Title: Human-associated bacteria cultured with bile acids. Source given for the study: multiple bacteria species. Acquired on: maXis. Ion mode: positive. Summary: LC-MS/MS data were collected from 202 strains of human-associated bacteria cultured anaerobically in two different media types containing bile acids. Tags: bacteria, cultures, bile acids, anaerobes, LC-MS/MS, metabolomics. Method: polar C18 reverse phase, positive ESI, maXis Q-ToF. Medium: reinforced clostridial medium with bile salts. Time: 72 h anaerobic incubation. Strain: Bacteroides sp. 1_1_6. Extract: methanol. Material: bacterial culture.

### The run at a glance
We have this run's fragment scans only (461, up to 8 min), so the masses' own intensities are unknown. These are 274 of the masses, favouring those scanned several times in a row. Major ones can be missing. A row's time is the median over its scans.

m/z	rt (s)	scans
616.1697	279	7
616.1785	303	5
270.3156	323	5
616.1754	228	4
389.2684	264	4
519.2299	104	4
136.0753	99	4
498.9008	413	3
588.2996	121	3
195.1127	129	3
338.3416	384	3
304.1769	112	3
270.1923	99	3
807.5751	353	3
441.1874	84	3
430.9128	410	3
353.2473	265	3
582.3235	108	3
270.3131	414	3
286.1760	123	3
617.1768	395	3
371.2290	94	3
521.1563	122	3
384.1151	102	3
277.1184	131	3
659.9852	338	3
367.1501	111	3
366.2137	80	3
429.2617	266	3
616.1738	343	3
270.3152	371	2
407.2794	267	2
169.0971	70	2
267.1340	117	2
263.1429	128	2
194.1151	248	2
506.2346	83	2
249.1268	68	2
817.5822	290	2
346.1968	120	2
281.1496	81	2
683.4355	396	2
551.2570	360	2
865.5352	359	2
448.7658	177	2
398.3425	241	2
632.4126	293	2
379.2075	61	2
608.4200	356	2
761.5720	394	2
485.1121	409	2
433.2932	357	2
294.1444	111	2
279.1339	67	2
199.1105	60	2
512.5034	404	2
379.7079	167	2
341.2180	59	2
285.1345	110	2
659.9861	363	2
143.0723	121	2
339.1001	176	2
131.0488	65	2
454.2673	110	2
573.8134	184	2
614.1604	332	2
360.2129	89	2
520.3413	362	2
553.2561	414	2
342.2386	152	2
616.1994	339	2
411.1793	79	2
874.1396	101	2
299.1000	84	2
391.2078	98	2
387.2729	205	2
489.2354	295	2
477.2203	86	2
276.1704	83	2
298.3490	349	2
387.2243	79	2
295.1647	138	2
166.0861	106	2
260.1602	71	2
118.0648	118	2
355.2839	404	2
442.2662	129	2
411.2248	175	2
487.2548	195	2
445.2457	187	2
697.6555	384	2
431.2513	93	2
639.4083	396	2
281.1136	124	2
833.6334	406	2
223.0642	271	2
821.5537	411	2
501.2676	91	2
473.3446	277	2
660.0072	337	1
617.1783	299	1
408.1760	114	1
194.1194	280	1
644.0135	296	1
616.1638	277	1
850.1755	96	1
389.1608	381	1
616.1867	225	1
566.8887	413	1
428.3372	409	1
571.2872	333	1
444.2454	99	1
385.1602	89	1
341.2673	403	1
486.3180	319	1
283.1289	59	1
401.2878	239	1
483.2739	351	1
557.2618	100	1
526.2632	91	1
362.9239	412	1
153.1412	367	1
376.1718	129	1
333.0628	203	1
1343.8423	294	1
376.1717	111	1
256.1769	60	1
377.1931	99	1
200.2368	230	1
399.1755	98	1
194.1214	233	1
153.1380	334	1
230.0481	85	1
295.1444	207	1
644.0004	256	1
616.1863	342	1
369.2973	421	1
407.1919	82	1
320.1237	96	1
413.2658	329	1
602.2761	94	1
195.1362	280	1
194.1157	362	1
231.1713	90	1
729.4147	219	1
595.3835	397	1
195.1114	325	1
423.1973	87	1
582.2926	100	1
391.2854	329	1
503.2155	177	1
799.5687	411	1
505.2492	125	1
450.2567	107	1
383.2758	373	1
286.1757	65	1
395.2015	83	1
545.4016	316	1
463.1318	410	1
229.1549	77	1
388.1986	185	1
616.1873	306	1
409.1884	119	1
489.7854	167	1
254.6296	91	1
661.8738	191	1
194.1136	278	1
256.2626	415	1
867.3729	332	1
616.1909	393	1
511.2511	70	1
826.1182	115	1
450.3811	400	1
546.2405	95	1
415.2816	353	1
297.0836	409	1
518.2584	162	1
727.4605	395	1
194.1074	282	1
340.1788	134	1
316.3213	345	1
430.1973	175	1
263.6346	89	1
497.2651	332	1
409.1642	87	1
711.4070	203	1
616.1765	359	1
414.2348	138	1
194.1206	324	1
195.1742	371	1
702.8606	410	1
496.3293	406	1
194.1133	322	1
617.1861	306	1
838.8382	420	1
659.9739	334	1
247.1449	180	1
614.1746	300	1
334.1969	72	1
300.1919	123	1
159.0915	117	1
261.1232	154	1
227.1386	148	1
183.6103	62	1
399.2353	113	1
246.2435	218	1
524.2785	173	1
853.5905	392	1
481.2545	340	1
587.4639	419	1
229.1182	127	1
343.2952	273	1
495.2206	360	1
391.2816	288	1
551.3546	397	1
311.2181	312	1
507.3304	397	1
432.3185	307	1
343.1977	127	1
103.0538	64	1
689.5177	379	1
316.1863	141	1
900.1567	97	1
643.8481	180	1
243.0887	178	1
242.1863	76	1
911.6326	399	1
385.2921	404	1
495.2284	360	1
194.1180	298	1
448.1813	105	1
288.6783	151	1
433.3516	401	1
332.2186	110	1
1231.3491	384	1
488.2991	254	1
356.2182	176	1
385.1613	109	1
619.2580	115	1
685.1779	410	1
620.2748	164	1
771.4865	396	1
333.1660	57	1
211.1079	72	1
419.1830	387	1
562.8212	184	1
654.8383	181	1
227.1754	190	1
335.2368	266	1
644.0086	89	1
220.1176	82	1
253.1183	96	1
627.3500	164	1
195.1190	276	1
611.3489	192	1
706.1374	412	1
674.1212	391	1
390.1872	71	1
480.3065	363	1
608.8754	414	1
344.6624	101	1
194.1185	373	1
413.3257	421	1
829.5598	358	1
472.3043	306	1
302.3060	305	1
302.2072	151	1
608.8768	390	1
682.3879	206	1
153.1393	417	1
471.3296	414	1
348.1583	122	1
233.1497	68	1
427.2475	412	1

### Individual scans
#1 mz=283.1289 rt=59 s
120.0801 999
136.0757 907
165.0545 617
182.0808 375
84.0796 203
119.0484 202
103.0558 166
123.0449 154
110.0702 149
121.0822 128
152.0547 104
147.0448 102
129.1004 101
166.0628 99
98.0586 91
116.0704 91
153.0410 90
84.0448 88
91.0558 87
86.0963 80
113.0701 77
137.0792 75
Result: [M+H]+ of C13H18N2O5; a weak lead is Thr-Tyr, CC(O)C(N)C(=O)NC(Cc1ccc(O)cc1)C(=O)O or something close to it. Class: Carboxylic acids and derivatives.
Peaks: m/z 84.0448 C4H6NO+ (C9H13NO4 lost); m/z 84.0796 C5H10N+ (C8H9NO5 lost); m/z 86.0963 C5H12N+ (C8H7NO5 lost); m/z 113.0701 C5H9N2O+ (C8H10O4 lost); m/z 116.0704 C5H10NO2+ (C8H9NO3 lost); m/z 119.0484 C8H7O+ (C5H12N2O4 lost); m/z 120.0801 C8H10N+ (C5H9NO5 lost); m/z 136.0757 C8H10NO+ (C5H9NO4 lost); m/z 152.0547 C4H10NO5+ (C9H9N lost); m/z 165.0545 C9H9O3+ (C4H10N2O2 lost); m/z 182.0808 C9H12NO3+ (C4H7NO2 lost)
Ranked candidates for C13H18N2O5 [M+H]+: Thr-Tyr, CC(O)C(N)C(=O)NC(Cc1ccc(O)cc1)C(=O)O 0.40; other 0.60

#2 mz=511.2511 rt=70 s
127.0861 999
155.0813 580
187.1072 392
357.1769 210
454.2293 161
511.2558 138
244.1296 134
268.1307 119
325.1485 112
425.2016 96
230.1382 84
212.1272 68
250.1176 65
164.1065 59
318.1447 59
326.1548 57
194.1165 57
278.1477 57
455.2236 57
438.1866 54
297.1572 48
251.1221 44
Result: [M+H]+ of C22H34N6O8; a weak lead is CC(NC(=O)C1CCCN1C(=O)CNC(=O)C1CC(O)CN1C(=O)C1CCCN1C(=O)CN)C(=O)O or something close to it.
Peaks: m/z 127.0861 C6H11N2O+; m/z 155.0813 C7H11N2O2+; m/z 164.1065 C10H14NO+; m/z 187.1072 C8H15N2O3+; m/z 194.1165 C11H16NO2+; m/z 212.1272 C11H18NO3+; m/z 244.1296 C10H18N3O4+; m/z 250.1176 C12H16N3O3+; m/z 251.1221 C9H19N2O6+; m/z 318.1447 C16H20N3O4+ (C6H15N3O4 lost); m/z 325.1485 C14H21N4O5+ (C8H14N2O3 lost); m/z 326.1548 C11H24N3O8+ (C11H11N3 lost); m/z 357.1769 C15H25N4O6+ (C7H10N2O2 lost); m/z 425.2016 C19H29N4O7+ (C3H6N2O lost); m/z 438.1866 C20H28N3O8+ (C2H7N3 lost); m/z 454.2293 C20H32N5O7+ (C2H3NO lost); m/z 455.2236 C19H31N6O7+ (C3H4O lost); m/z 511.2558 C22H35N6O8+ (precursor)

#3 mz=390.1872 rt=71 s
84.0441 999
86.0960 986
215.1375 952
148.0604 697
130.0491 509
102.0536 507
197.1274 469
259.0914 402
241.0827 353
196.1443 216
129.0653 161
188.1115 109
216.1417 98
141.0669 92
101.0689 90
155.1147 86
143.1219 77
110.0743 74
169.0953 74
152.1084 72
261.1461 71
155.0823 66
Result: [M+H]+ of C16H27N3O8; a weak lead is Glu-Leu-Glu, CC(C)CC(NC(=O)C(N)CCC(=O)O)C(=O)NC(CCC(=O)O)C(=O)O or something close to it. Class: Polypeptides.
Peaks: m/z 84.0441 C4H6NO+; m/z 86.0960 C5H12N+; m/z 129.0653 C5H9N2O2+; m/z 130.0491 C5H8NO3+; m/z 148.0604 C5H10NO4+; m/z 196.1443 C10H18N3O+ (C6H10O7 lost); m/z 197.1274 C10H17N2O2+ (C6H11NO6 lost); m/z 215.1375 C10H19N2O3+ (C6H9NO5 lost); m/z 241.0827 C10H13N2O5+ (C6H15NO3 lost); m/z 259.0914 C10H15N2O6+ (C6H13NO2 lost)

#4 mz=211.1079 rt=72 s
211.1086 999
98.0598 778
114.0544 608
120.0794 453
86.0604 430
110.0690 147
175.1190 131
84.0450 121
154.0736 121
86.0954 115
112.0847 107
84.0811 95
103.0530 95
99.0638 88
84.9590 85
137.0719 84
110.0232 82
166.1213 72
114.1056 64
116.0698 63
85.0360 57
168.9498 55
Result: [M+H]+ of C10H14N2O3; a weak lead is Cyclic-Pro-hyp, O=C1C2CC(O)CN2C(=O)C2CCCN12 or something close to it. Class: Carboxylic acids and derivatives.
Peaks: m/z 84.0450 C4H6NO+ (C6H9NO2 lost); m/z 84.0811 C5H10N+ (C5H5NO3 lost); m/z 86.0604 C4H8NO+ (C6H7NO2 lost); m/z 86.0954 C5H12N+ (C5H3NO3 lost); m/z 98.0598 C5H8NO+ (C5H7NO2 lost); m/z 103.0530 C8H7+ (C2H8N2O3 lost); m/z 110.0232 C5H4NO2+ (C5H11NO lost); m/z 114.0544 C5H8NO2+ (C5H7NO lost); m/z 116.0698 C5H10NO2+ (C5H5NO lost); m/z 154.0736 C7H10N2O2+•; m/z 211.1086 C10H15N2O3+ (precursor)

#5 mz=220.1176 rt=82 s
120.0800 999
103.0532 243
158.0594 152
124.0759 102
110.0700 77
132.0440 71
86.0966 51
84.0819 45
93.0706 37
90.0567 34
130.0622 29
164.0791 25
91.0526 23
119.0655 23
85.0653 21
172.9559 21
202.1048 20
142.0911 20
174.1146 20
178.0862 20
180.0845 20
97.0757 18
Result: [M+H]+ of C9H17NO5, probably pantothenic acid, CC(C)(CO)C(O)C(=O)NCCC(=O)O.
Peaks: m/z 86.0966 C5H12N+ (C4H6O5 lost); m/z 103.0532 C8H7+; m/z 120.0800 C8H10N+; m/z 124.0759 C7H10NO+; m/z 132.0440 C8H6NO+
Ranked candidates for C9H17NO5 [M+H]+: pantothenic acid, CC(C)(CO)C(O)C(=O)NCCC(=O)O 0.84; other 0.16

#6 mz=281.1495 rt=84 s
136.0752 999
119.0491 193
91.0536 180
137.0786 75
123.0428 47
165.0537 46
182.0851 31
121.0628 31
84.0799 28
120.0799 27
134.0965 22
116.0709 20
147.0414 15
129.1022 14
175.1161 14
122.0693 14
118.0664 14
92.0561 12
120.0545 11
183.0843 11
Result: Tentative: Tyrosyl-Valine (C14H20N2O4, [M+H]+), C(c1ccc(O)cc1)C(N)C(=O)NC(C(=O)O)C(C)C, or a close isomer. (Carboxylic acids and derivatives).
Peaks: m/z 84.0799 C5H10N+ (C9H11NO4 lost); m/z 91.0536 C7H7+ (C7H14N2O4 lost); m/z 116.0709 C5H10NO2+ (C9H11NO2 lost); m/z 119.0491 C8H7O+ (C6H14N2O3 lost); m/z 120.0799 C8H10N+ (C6H11NO4 lost); m/z 129.1022 C6H13N2O+ (C8H8O3 lost); m/z 136.0752 C8H10NO+ (C6H11NO3 lost)

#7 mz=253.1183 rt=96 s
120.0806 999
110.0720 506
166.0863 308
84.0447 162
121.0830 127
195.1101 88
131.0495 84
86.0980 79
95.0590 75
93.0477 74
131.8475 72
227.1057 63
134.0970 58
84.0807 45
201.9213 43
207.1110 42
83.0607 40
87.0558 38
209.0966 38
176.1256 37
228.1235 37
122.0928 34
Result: [M+H]+ of C12H16N2O4; a weak lead is Ser-phe, NC(CO)C(=O)NC(Cc1ccccc1)C(=O)O or something close to it. Class: Carboxylic acids and derivatives.
Peaks: m/z 83.0607 C4H7N2+ (C8H10O4 lost); m/z 84.0447 C4H6NO+ (C8H11NO3 lost); m/z 84.0807 C5H10N+ (C7H7NO4 lost); m/z 120.0806 C8H10N+ (C4H7NO4 lost); m/z 131.0495 C9H7O+ (C3H10N2O3 lost); m/z 134.0970 C9H12N+ (C3H5NO4 lost); m/z 166.0863 C9H12NO2+ (C3H5NO2 lost)
Ranked candidates for C12H16N2O4 [M+H]+: Ser-phe, NC(CO)C(=O)NC(Cc1ccccc1)C(=O)O 0.27; H-Phe-Ser-OH, NC(Cc1ccccc1)C(=O)NC(CO)C(=O)O 0.05; other 0.68

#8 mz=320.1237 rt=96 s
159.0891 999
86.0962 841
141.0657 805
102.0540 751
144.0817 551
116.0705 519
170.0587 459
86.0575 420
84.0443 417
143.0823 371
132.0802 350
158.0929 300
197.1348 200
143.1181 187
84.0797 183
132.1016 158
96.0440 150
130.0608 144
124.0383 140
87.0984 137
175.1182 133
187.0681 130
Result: [M+H]+ of C15H17N3O5; a weak lead is Tryptophyl-Aspartate, NC(Cc1c[nH]c2ccccc12)C(=O)NC(CC(=O)O)C(=O)O or something close to it. Class: Carboxylic acids and derivatives.
Peaks: m/z 84.0443 C4H6NO+; m/z 84.0797 C5H10N+; m/z 86.0962 C5H12N+; m/z 96.0440 C5H6NO+; m/z 102.0540 C4H8NO2+; m/z 116.0705 C5H10NO2+; m/z 124.0383 C6H6NO2+ (C9H12N2O3 lost); m/z 130.0608 C4H8N3O2+ (C11H10O3 lost); m/z 132.0802 C9H10N+ (C6H8N2O5 lost); m/z 141.0657 C6H9N2O2+ (C9H9NO3 lost); m/z 158.0929 C6H12N3O2+ (C9H6O3 lost); m/z 170.0587 C11H8NO+ (C4H10N2O4 lost)

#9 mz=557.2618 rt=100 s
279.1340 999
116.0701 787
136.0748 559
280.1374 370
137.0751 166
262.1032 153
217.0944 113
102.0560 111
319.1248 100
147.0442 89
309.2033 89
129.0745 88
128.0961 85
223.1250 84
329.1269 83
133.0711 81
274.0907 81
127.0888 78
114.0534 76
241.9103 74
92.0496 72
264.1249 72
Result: [2M+H]+ of C14H18N2O4; a weak lead is tyrosyl-proline, NC(Cc1ccc(O)cc1)C(=O)N1CCCC1C(=O)O or something close to it. Another ion of the same compound would help confirm this.
Peaks: m/z 92.0496 C6H6N+; m/z 116.0701 C5H10NO2+; m/z 136.0748 C8H10NO+; m/z 147.0442 C9H7O2+; m/z 262.1032 C9H16N3O6+; m/z 274.0907 C11H16NO7+; m/z 279.1340 C14H19N2O4+; m/z 319.1248 C11H19N4O7+

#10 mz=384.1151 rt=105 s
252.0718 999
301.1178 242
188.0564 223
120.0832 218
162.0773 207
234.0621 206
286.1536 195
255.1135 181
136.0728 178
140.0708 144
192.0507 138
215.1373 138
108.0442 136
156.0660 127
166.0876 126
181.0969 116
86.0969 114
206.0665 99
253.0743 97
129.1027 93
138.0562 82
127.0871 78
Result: [M+H]+ of C14H17N5O8, probably S-N6-succinyladenosine, O=C(O)CC(Nc1ncnc2c1ncn2C1OC(CO)C(O)C1O)C(=O)O.
Peaks: m/z 86.0969 C5H12N+; m/z 108.0442 C6H6NO+; m/z 127.0871 C6H11N2O+; m/z 129.1027 C6H13N2O+; m/z 140.0708 C7H10NO2+; m/z 156.0660 C7H10NO3+; m/z 162.0773 C7H8N5+; m/z 181.0969 C9H13N2O2+; m/z 188.0564 C8H6N5O+ (C6H12O7 lost); m/z 234.0621 C9H8N5O3+ (C5H10O5 lost); m/z 252.0718 C9H10N5O4+ (C5H8O4 lost)
Ranked candidates for C14H17N5O8 [M+H]+: S-N6-succinyladenosine, O=C(O)CC(Nc1ncnc2c1ncn2C1OC(CO)C(O)C1O)C(=O)O 0.81; other 0.19

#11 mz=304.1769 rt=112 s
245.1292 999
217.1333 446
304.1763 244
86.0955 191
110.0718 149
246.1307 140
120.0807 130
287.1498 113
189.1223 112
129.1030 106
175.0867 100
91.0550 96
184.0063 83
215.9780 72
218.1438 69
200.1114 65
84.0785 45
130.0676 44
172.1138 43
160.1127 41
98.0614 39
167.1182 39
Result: Likely N=C(N)NCCCC1NC(=O)C(Cc2ccccc2)NC1=O or a close isomer (C15H21N5O2, [M+H]+). Class: Carboxylic acids and derivatives.
Peaks: m/z 86.0955 C5H12N+; m/z 91.0550 C7H7+; m/z 110.0718 C5H8N3+ (C10H14N2O2 lost); m/z 120.0807 C8H10N+ (C7H12N4O2 lost); m/z 175.0867 C10H11N2O+ (C5H11N3O lost); m/z 217.1333 C13H17N2O+ (C2H5N3O lost); m/z 245.1292 C14H17N2O2+ (CH5N3 lost); m/z 287.1498 C15H19N4O2+ (NH3 lost); m/z 304.1763 C15H22N5O2+ (precursor)

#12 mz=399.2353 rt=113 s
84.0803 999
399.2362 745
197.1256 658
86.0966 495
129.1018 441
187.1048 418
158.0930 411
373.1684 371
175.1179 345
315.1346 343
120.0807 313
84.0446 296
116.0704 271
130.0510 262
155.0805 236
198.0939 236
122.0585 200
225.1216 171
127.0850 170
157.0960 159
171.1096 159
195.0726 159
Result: [M+H]+ of C17H30N6O5; a weak lead is Pyroglutamylisoleucylarginine, CCC(C)C(NC(=O)C1CCC(=O)N1)C(=O)NC(CCCN=C(N)N)C(=O)O or something close to it. This scan alone may not settle the call.
Peaks: m/z 84.0446 C4H6NO+; m/z 84.0803 C5H10N+; m/z 86.0966 C5H12N+; m/z 116.0704 C5H10NO2+; m/z 120.0807 C8H10N+; m/z 122.0585 C5H6N4+•; m/z 129.1018 C6H13N2O+; m/z 155.0805 C7H11N2O2+; m/z 157.0960 C7H13N2O2+; m/z 175.1179 C6H15N4O2+; m/z 195.0726 C4H11N4O5+; m/z 197.1256 C8H15N5O+•; m/z 399.2362 C17H31N6O5+ (precursor)
Ranked candidates for C17H30N6O5 [M+H]+: Pyroglutamylisoleucylarginine, CCC(C)C(NC(=O)C1CCC(=O)N1)C(=O)NC(CCCN=C(N)N)C(=O)O 0.11; CC(C)CC(NC(=O)C1CCC(=O)N1)C(=O)NC(CCCN=C(N)N)C(=O)O 0.06; other 0.83

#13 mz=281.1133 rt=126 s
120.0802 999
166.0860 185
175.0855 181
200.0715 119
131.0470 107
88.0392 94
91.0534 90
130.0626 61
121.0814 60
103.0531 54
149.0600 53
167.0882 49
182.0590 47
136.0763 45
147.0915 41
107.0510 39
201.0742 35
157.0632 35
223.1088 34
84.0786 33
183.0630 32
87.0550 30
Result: Formula C13H16N2O5, ion [M+H]+. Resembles Asp-Phe (O=C(O)C(Cc1ccccc1)N=C(O)C(N)CC(=O)O) but not peak for peak; possibly an isomer. Belongs to Organic acids and derivatives / Carboxylic acids and derivatives.
Peaks: m/z 88.0392 C3H6NO2+ (C10H11NO3 lost); m/z 91.0534 C7H7+ (C6H10N2O5 lost); m/z 103.0531 C8H7+ (C5H10N2O5 lost); m/z 120.0802 C8H10N+ (C5H7NO5 lost); m/z 149.0600 C9H9O2+ (C4H8N2O3 lost); m/z 166.0860 C9H12NO2+ (C4H5NO3 lost); m/z 175.0855 C10H11N2O+ (C3H6O4 lost); m/z 182.0590 C12H8NO+

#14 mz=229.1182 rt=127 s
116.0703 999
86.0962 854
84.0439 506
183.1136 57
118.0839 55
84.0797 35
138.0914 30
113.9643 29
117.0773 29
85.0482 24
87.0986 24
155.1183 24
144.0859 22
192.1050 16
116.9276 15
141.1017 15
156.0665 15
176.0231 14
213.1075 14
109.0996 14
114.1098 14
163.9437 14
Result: [M+H]+ of C10H16N2O4; a weak lead is Pyroglutamylvaline, CC(C)C(NC(=O)C1CCC(=O)N1)C(=O)O or something close to it. Class: Carboxylic acids and derivatives.
Peaks: m/z 84.0439 C4H6NO+ (C6H11NO3 lost); m/z 86.0962 C5H12N+ (C5H5NO4 lost); m/z 116.0703 C5H10NO2+ (C5H7NO2 lost)

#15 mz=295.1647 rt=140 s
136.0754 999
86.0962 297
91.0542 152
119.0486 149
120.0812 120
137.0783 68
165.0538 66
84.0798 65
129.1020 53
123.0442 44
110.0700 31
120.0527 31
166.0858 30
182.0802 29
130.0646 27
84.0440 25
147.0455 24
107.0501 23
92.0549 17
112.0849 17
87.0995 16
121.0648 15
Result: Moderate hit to H-Tyr-Leu-OH, CC(C)CC(NC(=O)C(N)Cc1ccc(O)cc1)C(=O)O; C15H22N2O4 as [M+H]+. The formula is firmer than the structure. Could also be H-Tyr-Ile-OH (CCC(C)C(NC(=O)C(N)Cc1ccc(O)cc1)C(=O)O). Belongs to Carboxylic acids and derivatives.
Peaks: m/z 84.0440 C4H6NO+; m/z 84.0798 C5H10N+; m/z 86.0962 C5H12N+; m/z 91.0542 C7H7+; m/z 119.0486 C8H7O+ (C7H16N2O3 lost); m/z 120.0812 C8H10N+ (C7H13NO4 lost); m/z 121.0648 C8H9O+ (C7H14N2O3 lost); m/z 129.1020 C6H13N2O+ (C9H10O3 lost); m/z 136.0754 C8H10NO+ (C7H13NO3 lost); m/z 166.0858 C9H12NO2+ (C6H11NO2 lost)

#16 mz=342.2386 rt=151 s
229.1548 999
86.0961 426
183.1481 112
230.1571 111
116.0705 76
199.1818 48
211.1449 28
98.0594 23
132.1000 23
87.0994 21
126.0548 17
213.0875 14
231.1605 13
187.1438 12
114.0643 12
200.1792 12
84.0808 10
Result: Formula C17H31N3O4, ion [M+H]+. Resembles diprotin A (CCC(C)C(N)C(=O)N1CCCC1C(=O)NC(C(=O)O)C(C)CC) but not peak for peak; possibly an isomer. Compound class: Carboxylic acids and derivatives.
Peaks: m/z 86.0961 C5H12N+; m/z 98.0594 C5H8NO+; m/z 126.0548 C6H8NO2+; m/z 183.1481 C10H19N2O+ (C7H13NO3 lost); m/z 229.1548 C11H21N2O3+ (C6H11NO lost)

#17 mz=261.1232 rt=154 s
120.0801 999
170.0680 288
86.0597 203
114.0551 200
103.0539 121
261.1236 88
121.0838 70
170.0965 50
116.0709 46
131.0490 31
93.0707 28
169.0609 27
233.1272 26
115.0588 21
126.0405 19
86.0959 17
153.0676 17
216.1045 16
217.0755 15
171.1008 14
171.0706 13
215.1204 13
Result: [M+H]+ of C14H16N2O3. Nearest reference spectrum cyclo(Phe-4-Hyp), O=C1NC(Cc2ccccc2)C(=O)N2CC(O)CC12; the fit is partial, so an isomer is as likely. Class: Organic acids and derivatives / Carboxylic acids and derivatives.
Peaks: m/z 103.0539 C8H7+ (C6H10N2O3 lost); m/z 114.0551 C5H8NO2+ (C9H9NO lost); m/z 120.0801 C8H10N+ (C6H7NO3 lost); m/z 131.0490 C9H7O+ (C5H10N2O2 lost); m/z 170.0680 C7H10N2O3+•; m/z 233.1272 C13H17N2O2+ (CO lost); m/z 261.1236 C14H17N2O3+ (precursor)

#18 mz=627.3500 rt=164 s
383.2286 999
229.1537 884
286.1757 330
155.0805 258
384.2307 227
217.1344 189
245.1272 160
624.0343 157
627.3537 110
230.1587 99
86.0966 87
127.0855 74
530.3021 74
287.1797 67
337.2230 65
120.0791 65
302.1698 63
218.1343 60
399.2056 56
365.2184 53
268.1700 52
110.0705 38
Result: Likely Isoleucine, L-prolyl-phenylalanyl-prolylglycyl-prolyl-, CCC(C)C(NC(=O)C1CCCN1C(=O)CNC(=O)C1CCCN1C(=O)C(Cc1ccccc1)NC(=O)C1CCCN1)C(=O)O or a close isomer (C32H46N6O7, [M+H]+). Class: Polypeptides.
Peaks: m/z 86.0966 C5H12N+; m/z 127.0855 C6H11N2O+; m/z 155.0805 C7H11N2O2+; m/z 229.1537 C11H21N2O3+; m/z 245.1272 C14H17N2O2+; m/z 268.1700 C18H22NO+; m/z 286.1757 C13H24N3O4+; m/z 302.1698 C13H24N3O5+; m/z 365.2184 C18H29N4O4+; m/z 383.2286 C18H31N4O5+; m/z 627.3537 C32H47N6O7+ (precursor)

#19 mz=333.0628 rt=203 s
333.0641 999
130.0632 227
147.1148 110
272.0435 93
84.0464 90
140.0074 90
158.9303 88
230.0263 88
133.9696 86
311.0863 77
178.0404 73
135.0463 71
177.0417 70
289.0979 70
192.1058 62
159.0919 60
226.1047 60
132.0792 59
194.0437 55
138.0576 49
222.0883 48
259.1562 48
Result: Tentatively Sulfadimethoxine, COc1cc(NS(=O)(=O)c2ccc(N)cc2)nc(OC)n1 (C12H14N4O4S, [M+Na]+). Class: Benzene and substituted derivatives. Another ion of the same compound would help confirm this.
Peaks: m/z 130.0632 C7H9NNa+; m/z 135.0463 C5H11O2S+ (C7H3N4NaO2 lost); m/z 159.0919 C10H11N2+ (C2H3N2NaO4S lost); m/z 194.0437 C9H8NO4+ (C3H6N3NaS lost); m/z 222.0883 C11H11N4Na+•; m/z 230.0263 C10H6N4OS+•; m/z 333.0641 C12H14N4NaO4S+ (precursor)

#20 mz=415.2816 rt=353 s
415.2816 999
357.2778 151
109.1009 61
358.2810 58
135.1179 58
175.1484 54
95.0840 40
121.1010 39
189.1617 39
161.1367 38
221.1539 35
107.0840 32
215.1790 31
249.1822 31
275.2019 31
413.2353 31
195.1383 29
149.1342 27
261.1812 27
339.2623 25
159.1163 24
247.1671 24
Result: Likely Deoxycholic acid, CC(CCC(=O)O)C1CCC2C3CCC4CC(O)CCC4(C)C3CC(O)C12C or a close isomer (C24H40O4, [M+Na]+). Class: Steroids and steroid derivatives.
Peaks: m/z 109.1009 C8H13+; m/z 121.1010 C9H13+; m/z 159.1163 C12H15+; m/z 175.1484 C13H19+; m/z 195.1383 C12H19O2+; m/z 215.1790 C16H23+; m/z 221.1539 C14H21O2+ (C10H19NaO2 lost); m/z 247.1671 C14H24NaO2+ (C10H16O2 lost); m/z 249.1822 C14H26NaO2+ (C10H14O2 lost); m/z 261.1812 C15H26NaO2+ (C9H14O2 lost); m/z 357.2778 C24H37O2+; m/z 415.2816 C24H40NaO4+ (precursor)
Ranked candidates for C24H40O4 [M+Na]+: Deoxycholic acid, CC(CCC(=O)O)C1CCC2C3CCC4CC(O)CCC4(C)C3CC(O)C12C 0.33; CC(CCC(=O)O)C1CCC2C3CCC4CC(O)CCC4(C)C3C(O)CC12C 0.08; CC(CCC(=O)O)C1CC(O)C2C3CCC4CC(O)CCC4(C)C3CCC12C 0.04; Avideoxycholic acid, CC(CCC(=O)O)C1C(O)CC2C3CCC4CC(O)CCC4(C)C3CCC21C 0.04; 1beta,3alpha-Dihydroxy-5beta-cholan-24-oic Acid, CC(CCC(=O)O)C1CCC2C3CCC4CC(O)CC(O)C4(C)C3CCC12C 0.03; other 0.48

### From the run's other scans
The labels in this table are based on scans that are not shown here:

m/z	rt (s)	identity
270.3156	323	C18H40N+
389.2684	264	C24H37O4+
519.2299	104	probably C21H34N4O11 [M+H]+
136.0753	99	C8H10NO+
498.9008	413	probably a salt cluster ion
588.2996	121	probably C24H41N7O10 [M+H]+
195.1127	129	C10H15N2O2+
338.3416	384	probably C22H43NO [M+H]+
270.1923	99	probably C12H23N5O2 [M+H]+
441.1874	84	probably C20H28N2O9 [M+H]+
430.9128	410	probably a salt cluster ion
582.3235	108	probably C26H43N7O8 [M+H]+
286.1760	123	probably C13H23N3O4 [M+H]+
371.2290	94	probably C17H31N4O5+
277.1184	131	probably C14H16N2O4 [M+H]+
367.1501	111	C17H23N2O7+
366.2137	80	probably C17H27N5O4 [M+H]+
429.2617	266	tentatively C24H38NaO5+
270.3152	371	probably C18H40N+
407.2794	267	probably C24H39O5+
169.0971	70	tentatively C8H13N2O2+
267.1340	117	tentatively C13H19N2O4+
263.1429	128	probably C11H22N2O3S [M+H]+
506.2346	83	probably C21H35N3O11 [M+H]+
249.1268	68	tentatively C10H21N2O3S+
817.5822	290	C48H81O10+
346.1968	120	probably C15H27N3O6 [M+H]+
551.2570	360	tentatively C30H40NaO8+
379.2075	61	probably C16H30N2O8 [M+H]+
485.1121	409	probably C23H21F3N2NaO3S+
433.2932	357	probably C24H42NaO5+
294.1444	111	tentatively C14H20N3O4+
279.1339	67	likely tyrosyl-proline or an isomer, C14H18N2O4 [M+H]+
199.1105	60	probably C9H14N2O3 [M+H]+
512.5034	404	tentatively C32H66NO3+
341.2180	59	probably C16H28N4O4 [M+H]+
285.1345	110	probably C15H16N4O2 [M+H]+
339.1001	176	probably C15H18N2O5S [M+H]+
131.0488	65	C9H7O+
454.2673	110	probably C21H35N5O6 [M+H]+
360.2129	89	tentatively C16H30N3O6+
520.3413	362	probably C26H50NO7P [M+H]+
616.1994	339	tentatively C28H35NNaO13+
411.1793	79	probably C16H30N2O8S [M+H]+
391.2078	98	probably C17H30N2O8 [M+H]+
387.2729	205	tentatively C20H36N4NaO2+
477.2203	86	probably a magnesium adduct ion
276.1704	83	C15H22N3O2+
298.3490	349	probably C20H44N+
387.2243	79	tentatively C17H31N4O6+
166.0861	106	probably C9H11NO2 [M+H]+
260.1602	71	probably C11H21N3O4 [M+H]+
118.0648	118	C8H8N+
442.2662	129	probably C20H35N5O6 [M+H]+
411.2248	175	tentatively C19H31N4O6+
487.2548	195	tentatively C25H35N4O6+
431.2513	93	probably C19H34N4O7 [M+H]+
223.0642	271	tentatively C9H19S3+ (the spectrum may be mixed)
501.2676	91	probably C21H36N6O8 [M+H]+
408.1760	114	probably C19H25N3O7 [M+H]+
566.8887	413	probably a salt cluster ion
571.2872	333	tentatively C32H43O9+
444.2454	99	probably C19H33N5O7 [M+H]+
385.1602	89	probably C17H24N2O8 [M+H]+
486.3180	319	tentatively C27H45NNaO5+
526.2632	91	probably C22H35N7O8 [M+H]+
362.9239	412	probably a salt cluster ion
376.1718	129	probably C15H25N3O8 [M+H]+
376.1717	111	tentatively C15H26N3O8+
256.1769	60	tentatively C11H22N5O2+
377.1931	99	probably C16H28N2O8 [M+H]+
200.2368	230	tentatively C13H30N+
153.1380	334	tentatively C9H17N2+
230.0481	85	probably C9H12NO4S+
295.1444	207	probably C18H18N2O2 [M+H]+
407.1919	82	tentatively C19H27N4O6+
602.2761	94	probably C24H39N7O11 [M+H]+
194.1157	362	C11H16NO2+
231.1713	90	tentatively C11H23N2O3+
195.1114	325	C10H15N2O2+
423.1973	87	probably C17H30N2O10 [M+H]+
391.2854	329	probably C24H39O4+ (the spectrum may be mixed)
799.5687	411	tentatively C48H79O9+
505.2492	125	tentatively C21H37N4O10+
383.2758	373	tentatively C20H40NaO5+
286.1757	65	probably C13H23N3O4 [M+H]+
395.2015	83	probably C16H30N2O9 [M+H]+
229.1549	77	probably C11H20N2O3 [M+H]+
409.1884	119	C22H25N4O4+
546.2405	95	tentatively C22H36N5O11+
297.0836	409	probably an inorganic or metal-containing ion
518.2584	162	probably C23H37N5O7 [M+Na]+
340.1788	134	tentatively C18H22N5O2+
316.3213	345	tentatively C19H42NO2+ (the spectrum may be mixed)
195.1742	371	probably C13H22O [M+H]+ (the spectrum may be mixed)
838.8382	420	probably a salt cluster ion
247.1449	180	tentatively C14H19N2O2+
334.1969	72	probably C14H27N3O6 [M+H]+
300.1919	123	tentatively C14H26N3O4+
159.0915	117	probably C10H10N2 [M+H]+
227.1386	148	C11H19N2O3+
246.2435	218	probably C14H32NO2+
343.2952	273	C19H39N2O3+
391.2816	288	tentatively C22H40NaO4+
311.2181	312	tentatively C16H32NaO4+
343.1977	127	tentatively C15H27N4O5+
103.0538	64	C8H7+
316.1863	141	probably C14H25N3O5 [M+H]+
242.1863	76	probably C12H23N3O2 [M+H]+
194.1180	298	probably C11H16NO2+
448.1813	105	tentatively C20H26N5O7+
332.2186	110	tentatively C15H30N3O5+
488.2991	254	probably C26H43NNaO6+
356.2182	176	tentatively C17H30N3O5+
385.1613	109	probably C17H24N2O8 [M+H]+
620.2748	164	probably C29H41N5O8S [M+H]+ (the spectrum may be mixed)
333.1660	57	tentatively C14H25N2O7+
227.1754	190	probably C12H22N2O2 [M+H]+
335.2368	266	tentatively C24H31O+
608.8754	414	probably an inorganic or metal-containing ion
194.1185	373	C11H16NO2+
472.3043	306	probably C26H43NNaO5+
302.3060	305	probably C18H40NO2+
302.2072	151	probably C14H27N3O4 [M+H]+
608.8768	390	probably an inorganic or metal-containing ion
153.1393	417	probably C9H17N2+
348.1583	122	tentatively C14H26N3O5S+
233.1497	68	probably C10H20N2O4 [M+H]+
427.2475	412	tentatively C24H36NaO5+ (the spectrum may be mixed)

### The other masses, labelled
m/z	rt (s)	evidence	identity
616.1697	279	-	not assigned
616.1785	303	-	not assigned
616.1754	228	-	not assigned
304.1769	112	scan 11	likely N=C(N)NCCCC1NC(=O)C(Cc2ccccc2)NC1=O or an isomer, C15H21N5O2 [M+H]+
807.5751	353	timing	probably [2M+Na]+ of the molecule that gives 415.2816 (likely Deoxycholic acid or an isomer)
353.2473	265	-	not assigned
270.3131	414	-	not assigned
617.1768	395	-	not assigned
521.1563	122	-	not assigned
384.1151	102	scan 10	likely S-N6-succinyladenosine, C14H17N5O8 [M+H]+
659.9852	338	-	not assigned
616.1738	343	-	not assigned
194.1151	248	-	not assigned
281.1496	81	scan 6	tentatively Tyrosyl-Valine or an isomer, C14H20N2O4 [M+H]+
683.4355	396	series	probably an ethoxylated polymer, one of a series 44.026 Da apart in neutral mass
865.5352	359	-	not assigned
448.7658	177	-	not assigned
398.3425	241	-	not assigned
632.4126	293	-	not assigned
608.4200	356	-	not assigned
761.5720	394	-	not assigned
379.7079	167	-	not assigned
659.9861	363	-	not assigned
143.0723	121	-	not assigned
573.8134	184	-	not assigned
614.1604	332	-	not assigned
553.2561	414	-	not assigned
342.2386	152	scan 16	tentatively diprotin A or an isomer, C17H31N3O4 [M+H]+
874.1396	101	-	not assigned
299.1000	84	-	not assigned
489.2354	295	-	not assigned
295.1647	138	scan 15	tentatively H-Tyr-Leu-OH or an isomer, C15H22N2O4 [M+H]+
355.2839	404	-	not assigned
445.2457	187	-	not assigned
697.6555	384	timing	probably [2M+Na]+ of the molecule that gives 338.3416 (C22H43NO)
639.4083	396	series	probably an ethoxylated polymer, one of a series 44.026 Da apart in neutral mass
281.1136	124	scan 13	tentatively Asp-Phe or an isomer, C13H16N2O5 [M+H]+
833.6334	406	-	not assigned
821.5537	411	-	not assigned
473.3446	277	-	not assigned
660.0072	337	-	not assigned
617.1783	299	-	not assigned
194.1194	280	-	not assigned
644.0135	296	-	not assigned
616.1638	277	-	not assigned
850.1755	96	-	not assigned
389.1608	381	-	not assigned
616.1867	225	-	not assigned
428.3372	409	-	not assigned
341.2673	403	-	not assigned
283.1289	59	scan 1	tentatively Thr-Tyr or an isomer, C13H18N2O5 [M+H]+
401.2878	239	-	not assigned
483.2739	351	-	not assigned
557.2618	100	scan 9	tentatively tyrosyl-proline or an isomer, C14H18N2O4 [2M+H]+
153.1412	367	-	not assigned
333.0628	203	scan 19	tentatively Sulfadimethoxine, C12H14N4O4S [M+Na]+, often an added standard
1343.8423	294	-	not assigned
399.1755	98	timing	probably [M+Na]+ of the molecule that gives 377.1931 (C16H28N2O8)
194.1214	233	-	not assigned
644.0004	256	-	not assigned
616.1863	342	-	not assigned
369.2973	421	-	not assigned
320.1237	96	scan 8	tentatively Tryptophyl-Aspartate or an isomer, C15H17N3O5 [M+H]+
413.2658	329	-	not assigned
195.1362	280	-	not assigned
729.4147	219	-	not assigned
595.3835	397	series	probably an ethoxylated polymer, one of a series 44.026 Da apart in neutral mass
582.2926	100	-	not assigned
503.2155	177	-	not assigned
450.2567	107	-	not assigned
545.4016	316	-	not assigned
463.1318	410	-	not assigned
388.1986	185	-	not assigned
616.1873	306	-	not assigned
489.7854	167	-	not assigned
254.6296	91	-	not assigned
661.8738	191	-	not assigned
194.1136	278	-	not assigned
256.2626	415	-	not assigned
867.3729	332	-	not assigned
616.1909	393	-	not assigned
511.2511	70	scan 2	tentatively CC(NC(=O)C1CCCN1C(=O)CNC(=O)C1CC(O)CN1C(=O)C1CCCN1C(=O)CN)C(=O)O or an isomer, C22H34N6O8 [M+H]+
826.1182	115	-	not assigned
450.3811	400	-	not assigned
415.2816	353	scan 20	likely Deoxycholic acid or an isomer, C24H40O4 [M+Na]+
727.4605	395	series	probably an ethoxylated polymer, one of a series 44.026 Da apart in neutral mass
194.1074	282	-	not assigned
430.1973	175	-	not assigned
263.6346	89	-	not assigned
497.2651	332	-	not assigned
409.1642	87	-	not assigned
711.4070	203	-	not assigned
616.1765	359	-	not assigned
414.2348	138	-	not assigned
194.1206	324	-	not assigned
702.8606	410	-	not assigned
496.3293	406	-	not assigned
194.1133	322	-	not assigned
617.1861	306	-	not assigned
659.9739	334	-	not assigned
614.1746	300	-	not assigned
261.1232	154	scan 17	tentatively cyclo(Phe-4-Hyp) or an isomer, C14H16N2O3 [M+H]+
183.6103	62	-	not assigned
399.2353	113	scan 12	tentatively Pyroglutamylisoleucylarginine or an isomer, C17H30N6O5 [M+H]+
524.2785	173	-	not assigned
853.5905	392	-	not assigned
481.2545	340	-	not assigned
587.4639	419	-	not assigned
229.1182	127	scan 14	tentatively Pyroglutamylvaline or an isomer, C10H16N2O4 [M+H]+
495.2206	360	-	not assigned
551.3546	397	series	probably an ethoxylated polymer, one of a series 44.026 Da apart in neutral mass
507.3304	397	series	probably an ethoxylated polymer, one of a series 44.026 Da apart in neutral mass
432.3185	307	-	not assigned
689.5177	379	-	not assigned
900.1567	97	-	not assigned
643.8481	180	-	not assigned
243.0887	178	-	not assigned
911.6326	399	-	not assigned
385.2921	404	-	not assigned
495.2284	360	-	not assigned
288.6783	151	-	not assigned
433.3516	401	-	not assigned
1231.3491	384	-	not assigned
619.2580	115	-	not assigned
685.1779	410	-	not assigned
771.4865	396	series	probably an ethoxylated polymer, one of a series 44.026 Da apart in neutral mass
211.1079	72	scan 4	tentatively Cyclic-Pro-hyp or an isomer, C10H14N2O3 [M+H]+
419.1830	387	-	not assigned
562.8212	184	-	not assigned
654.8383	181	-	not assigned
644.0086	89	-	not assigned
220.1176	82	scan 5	likely pantothenic acid, C9H17NO5 [M+H]+
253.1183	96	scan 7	tentatively Ser-phe or an isomer, C12H16N2O4 [M+H]+
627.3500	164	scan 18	likely Isoleucine, L-prolyl-phenylalanyl-prolylglycyl-prolyl- or an isomer, C32H46N6O7 [M+H]+
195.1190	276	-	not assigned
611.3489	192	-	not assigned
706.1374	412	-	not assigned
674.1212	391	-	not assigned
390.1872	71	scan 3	tentatively Glu-Leu-Glu or an isomer, C16H27N3O8 [M+H]+
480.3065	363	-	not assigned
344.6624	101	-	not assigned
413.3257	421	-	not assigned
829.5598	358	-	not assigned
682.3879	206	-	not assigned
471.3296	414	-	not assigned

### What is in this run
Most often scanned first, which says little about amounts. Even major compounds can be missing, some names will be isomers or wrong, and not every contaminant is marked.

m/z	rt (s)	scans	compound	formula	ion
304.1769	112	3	likely N=C(N)NCCCC1NC(=O)C(Cc2ccccc2)NC1=O or an isomer	C15H21N5O2	[M+H]+
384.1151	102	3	likely S-N6-succinyladenosine	C14H17N5O8	[M+H]+
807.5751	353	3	likely Deoxycholic acid or an isomer	C24H40O4	probably [2M+Na]+
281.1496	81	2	tentatively Tyrosyl-Valine or an isomer	C14H20N2O4	[M+H]+
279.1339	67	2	likely tyrosyl-proline or an isomer	C14H18N2O4	[M+H]+
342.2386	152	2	tentatively diprotin A or an isomer	C17H31N3O4	[M+H]+
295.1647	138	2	tentatively H-Tyr-Leu-OH or an isomer	C15H22N2O4	[M+H]+
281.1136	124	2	tentatively Asp-Phe or an isomer	C13H16N2O5	[M+H]+
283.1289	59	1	tentatively Thr-Tyr or an isomer	C13H18N2O5	[M+H]+
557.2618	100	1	tentatively tyrosyl-proline or an isomer	C14H18N2O4	[2M+H]+
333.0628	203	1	tentatively Sulfadimethoxine, often an added standard	C12H14N4O4S	[M+Na]+
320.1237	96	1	tentatively Tryptophyl-Aspartate or an isomer	C15H17N3O5	[M+H]+
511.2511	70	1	tentatively CC(NC(=O)C1CCCN1C(=O)CNC(=O)C1CC(O)CN1C(=O)C1CCCN1C(=O)CN)C(=O)O or an isomer	C22H34N6O8	[M+H]+
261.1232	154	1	tentatively cyclo(Phe-4-Hyp) or an isomer	C14H16N2O3	[M+H]+
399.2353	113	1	tentatively Pyroglutamylisoleucylarginine or an isomer	C17H30N6O5	[M+H]+
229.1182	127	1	tentatively Pyroglutamylvaline or an isomer	C10H16N2O4	[M+H]+
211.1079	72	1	tentatively Cyclic-Pro-hyp or an isomer	C10H14N2O3	[M+H]+
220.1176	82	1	likely pantothenic acid	C9H17NO5	[M+H]+
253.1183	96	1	tentatively Ser-phe or an isomer	C12H16N2O4	[M+H]+
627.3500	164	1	likely Isoleucine, L-prolyl-phenylalanyl-prolylglycyl-prolyl- or an isomer	C32H46N6O7	[M+H]+
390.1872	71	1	tentatively Glu-Leu-Glu or an isomer	C16H27N3O8	[M+H]+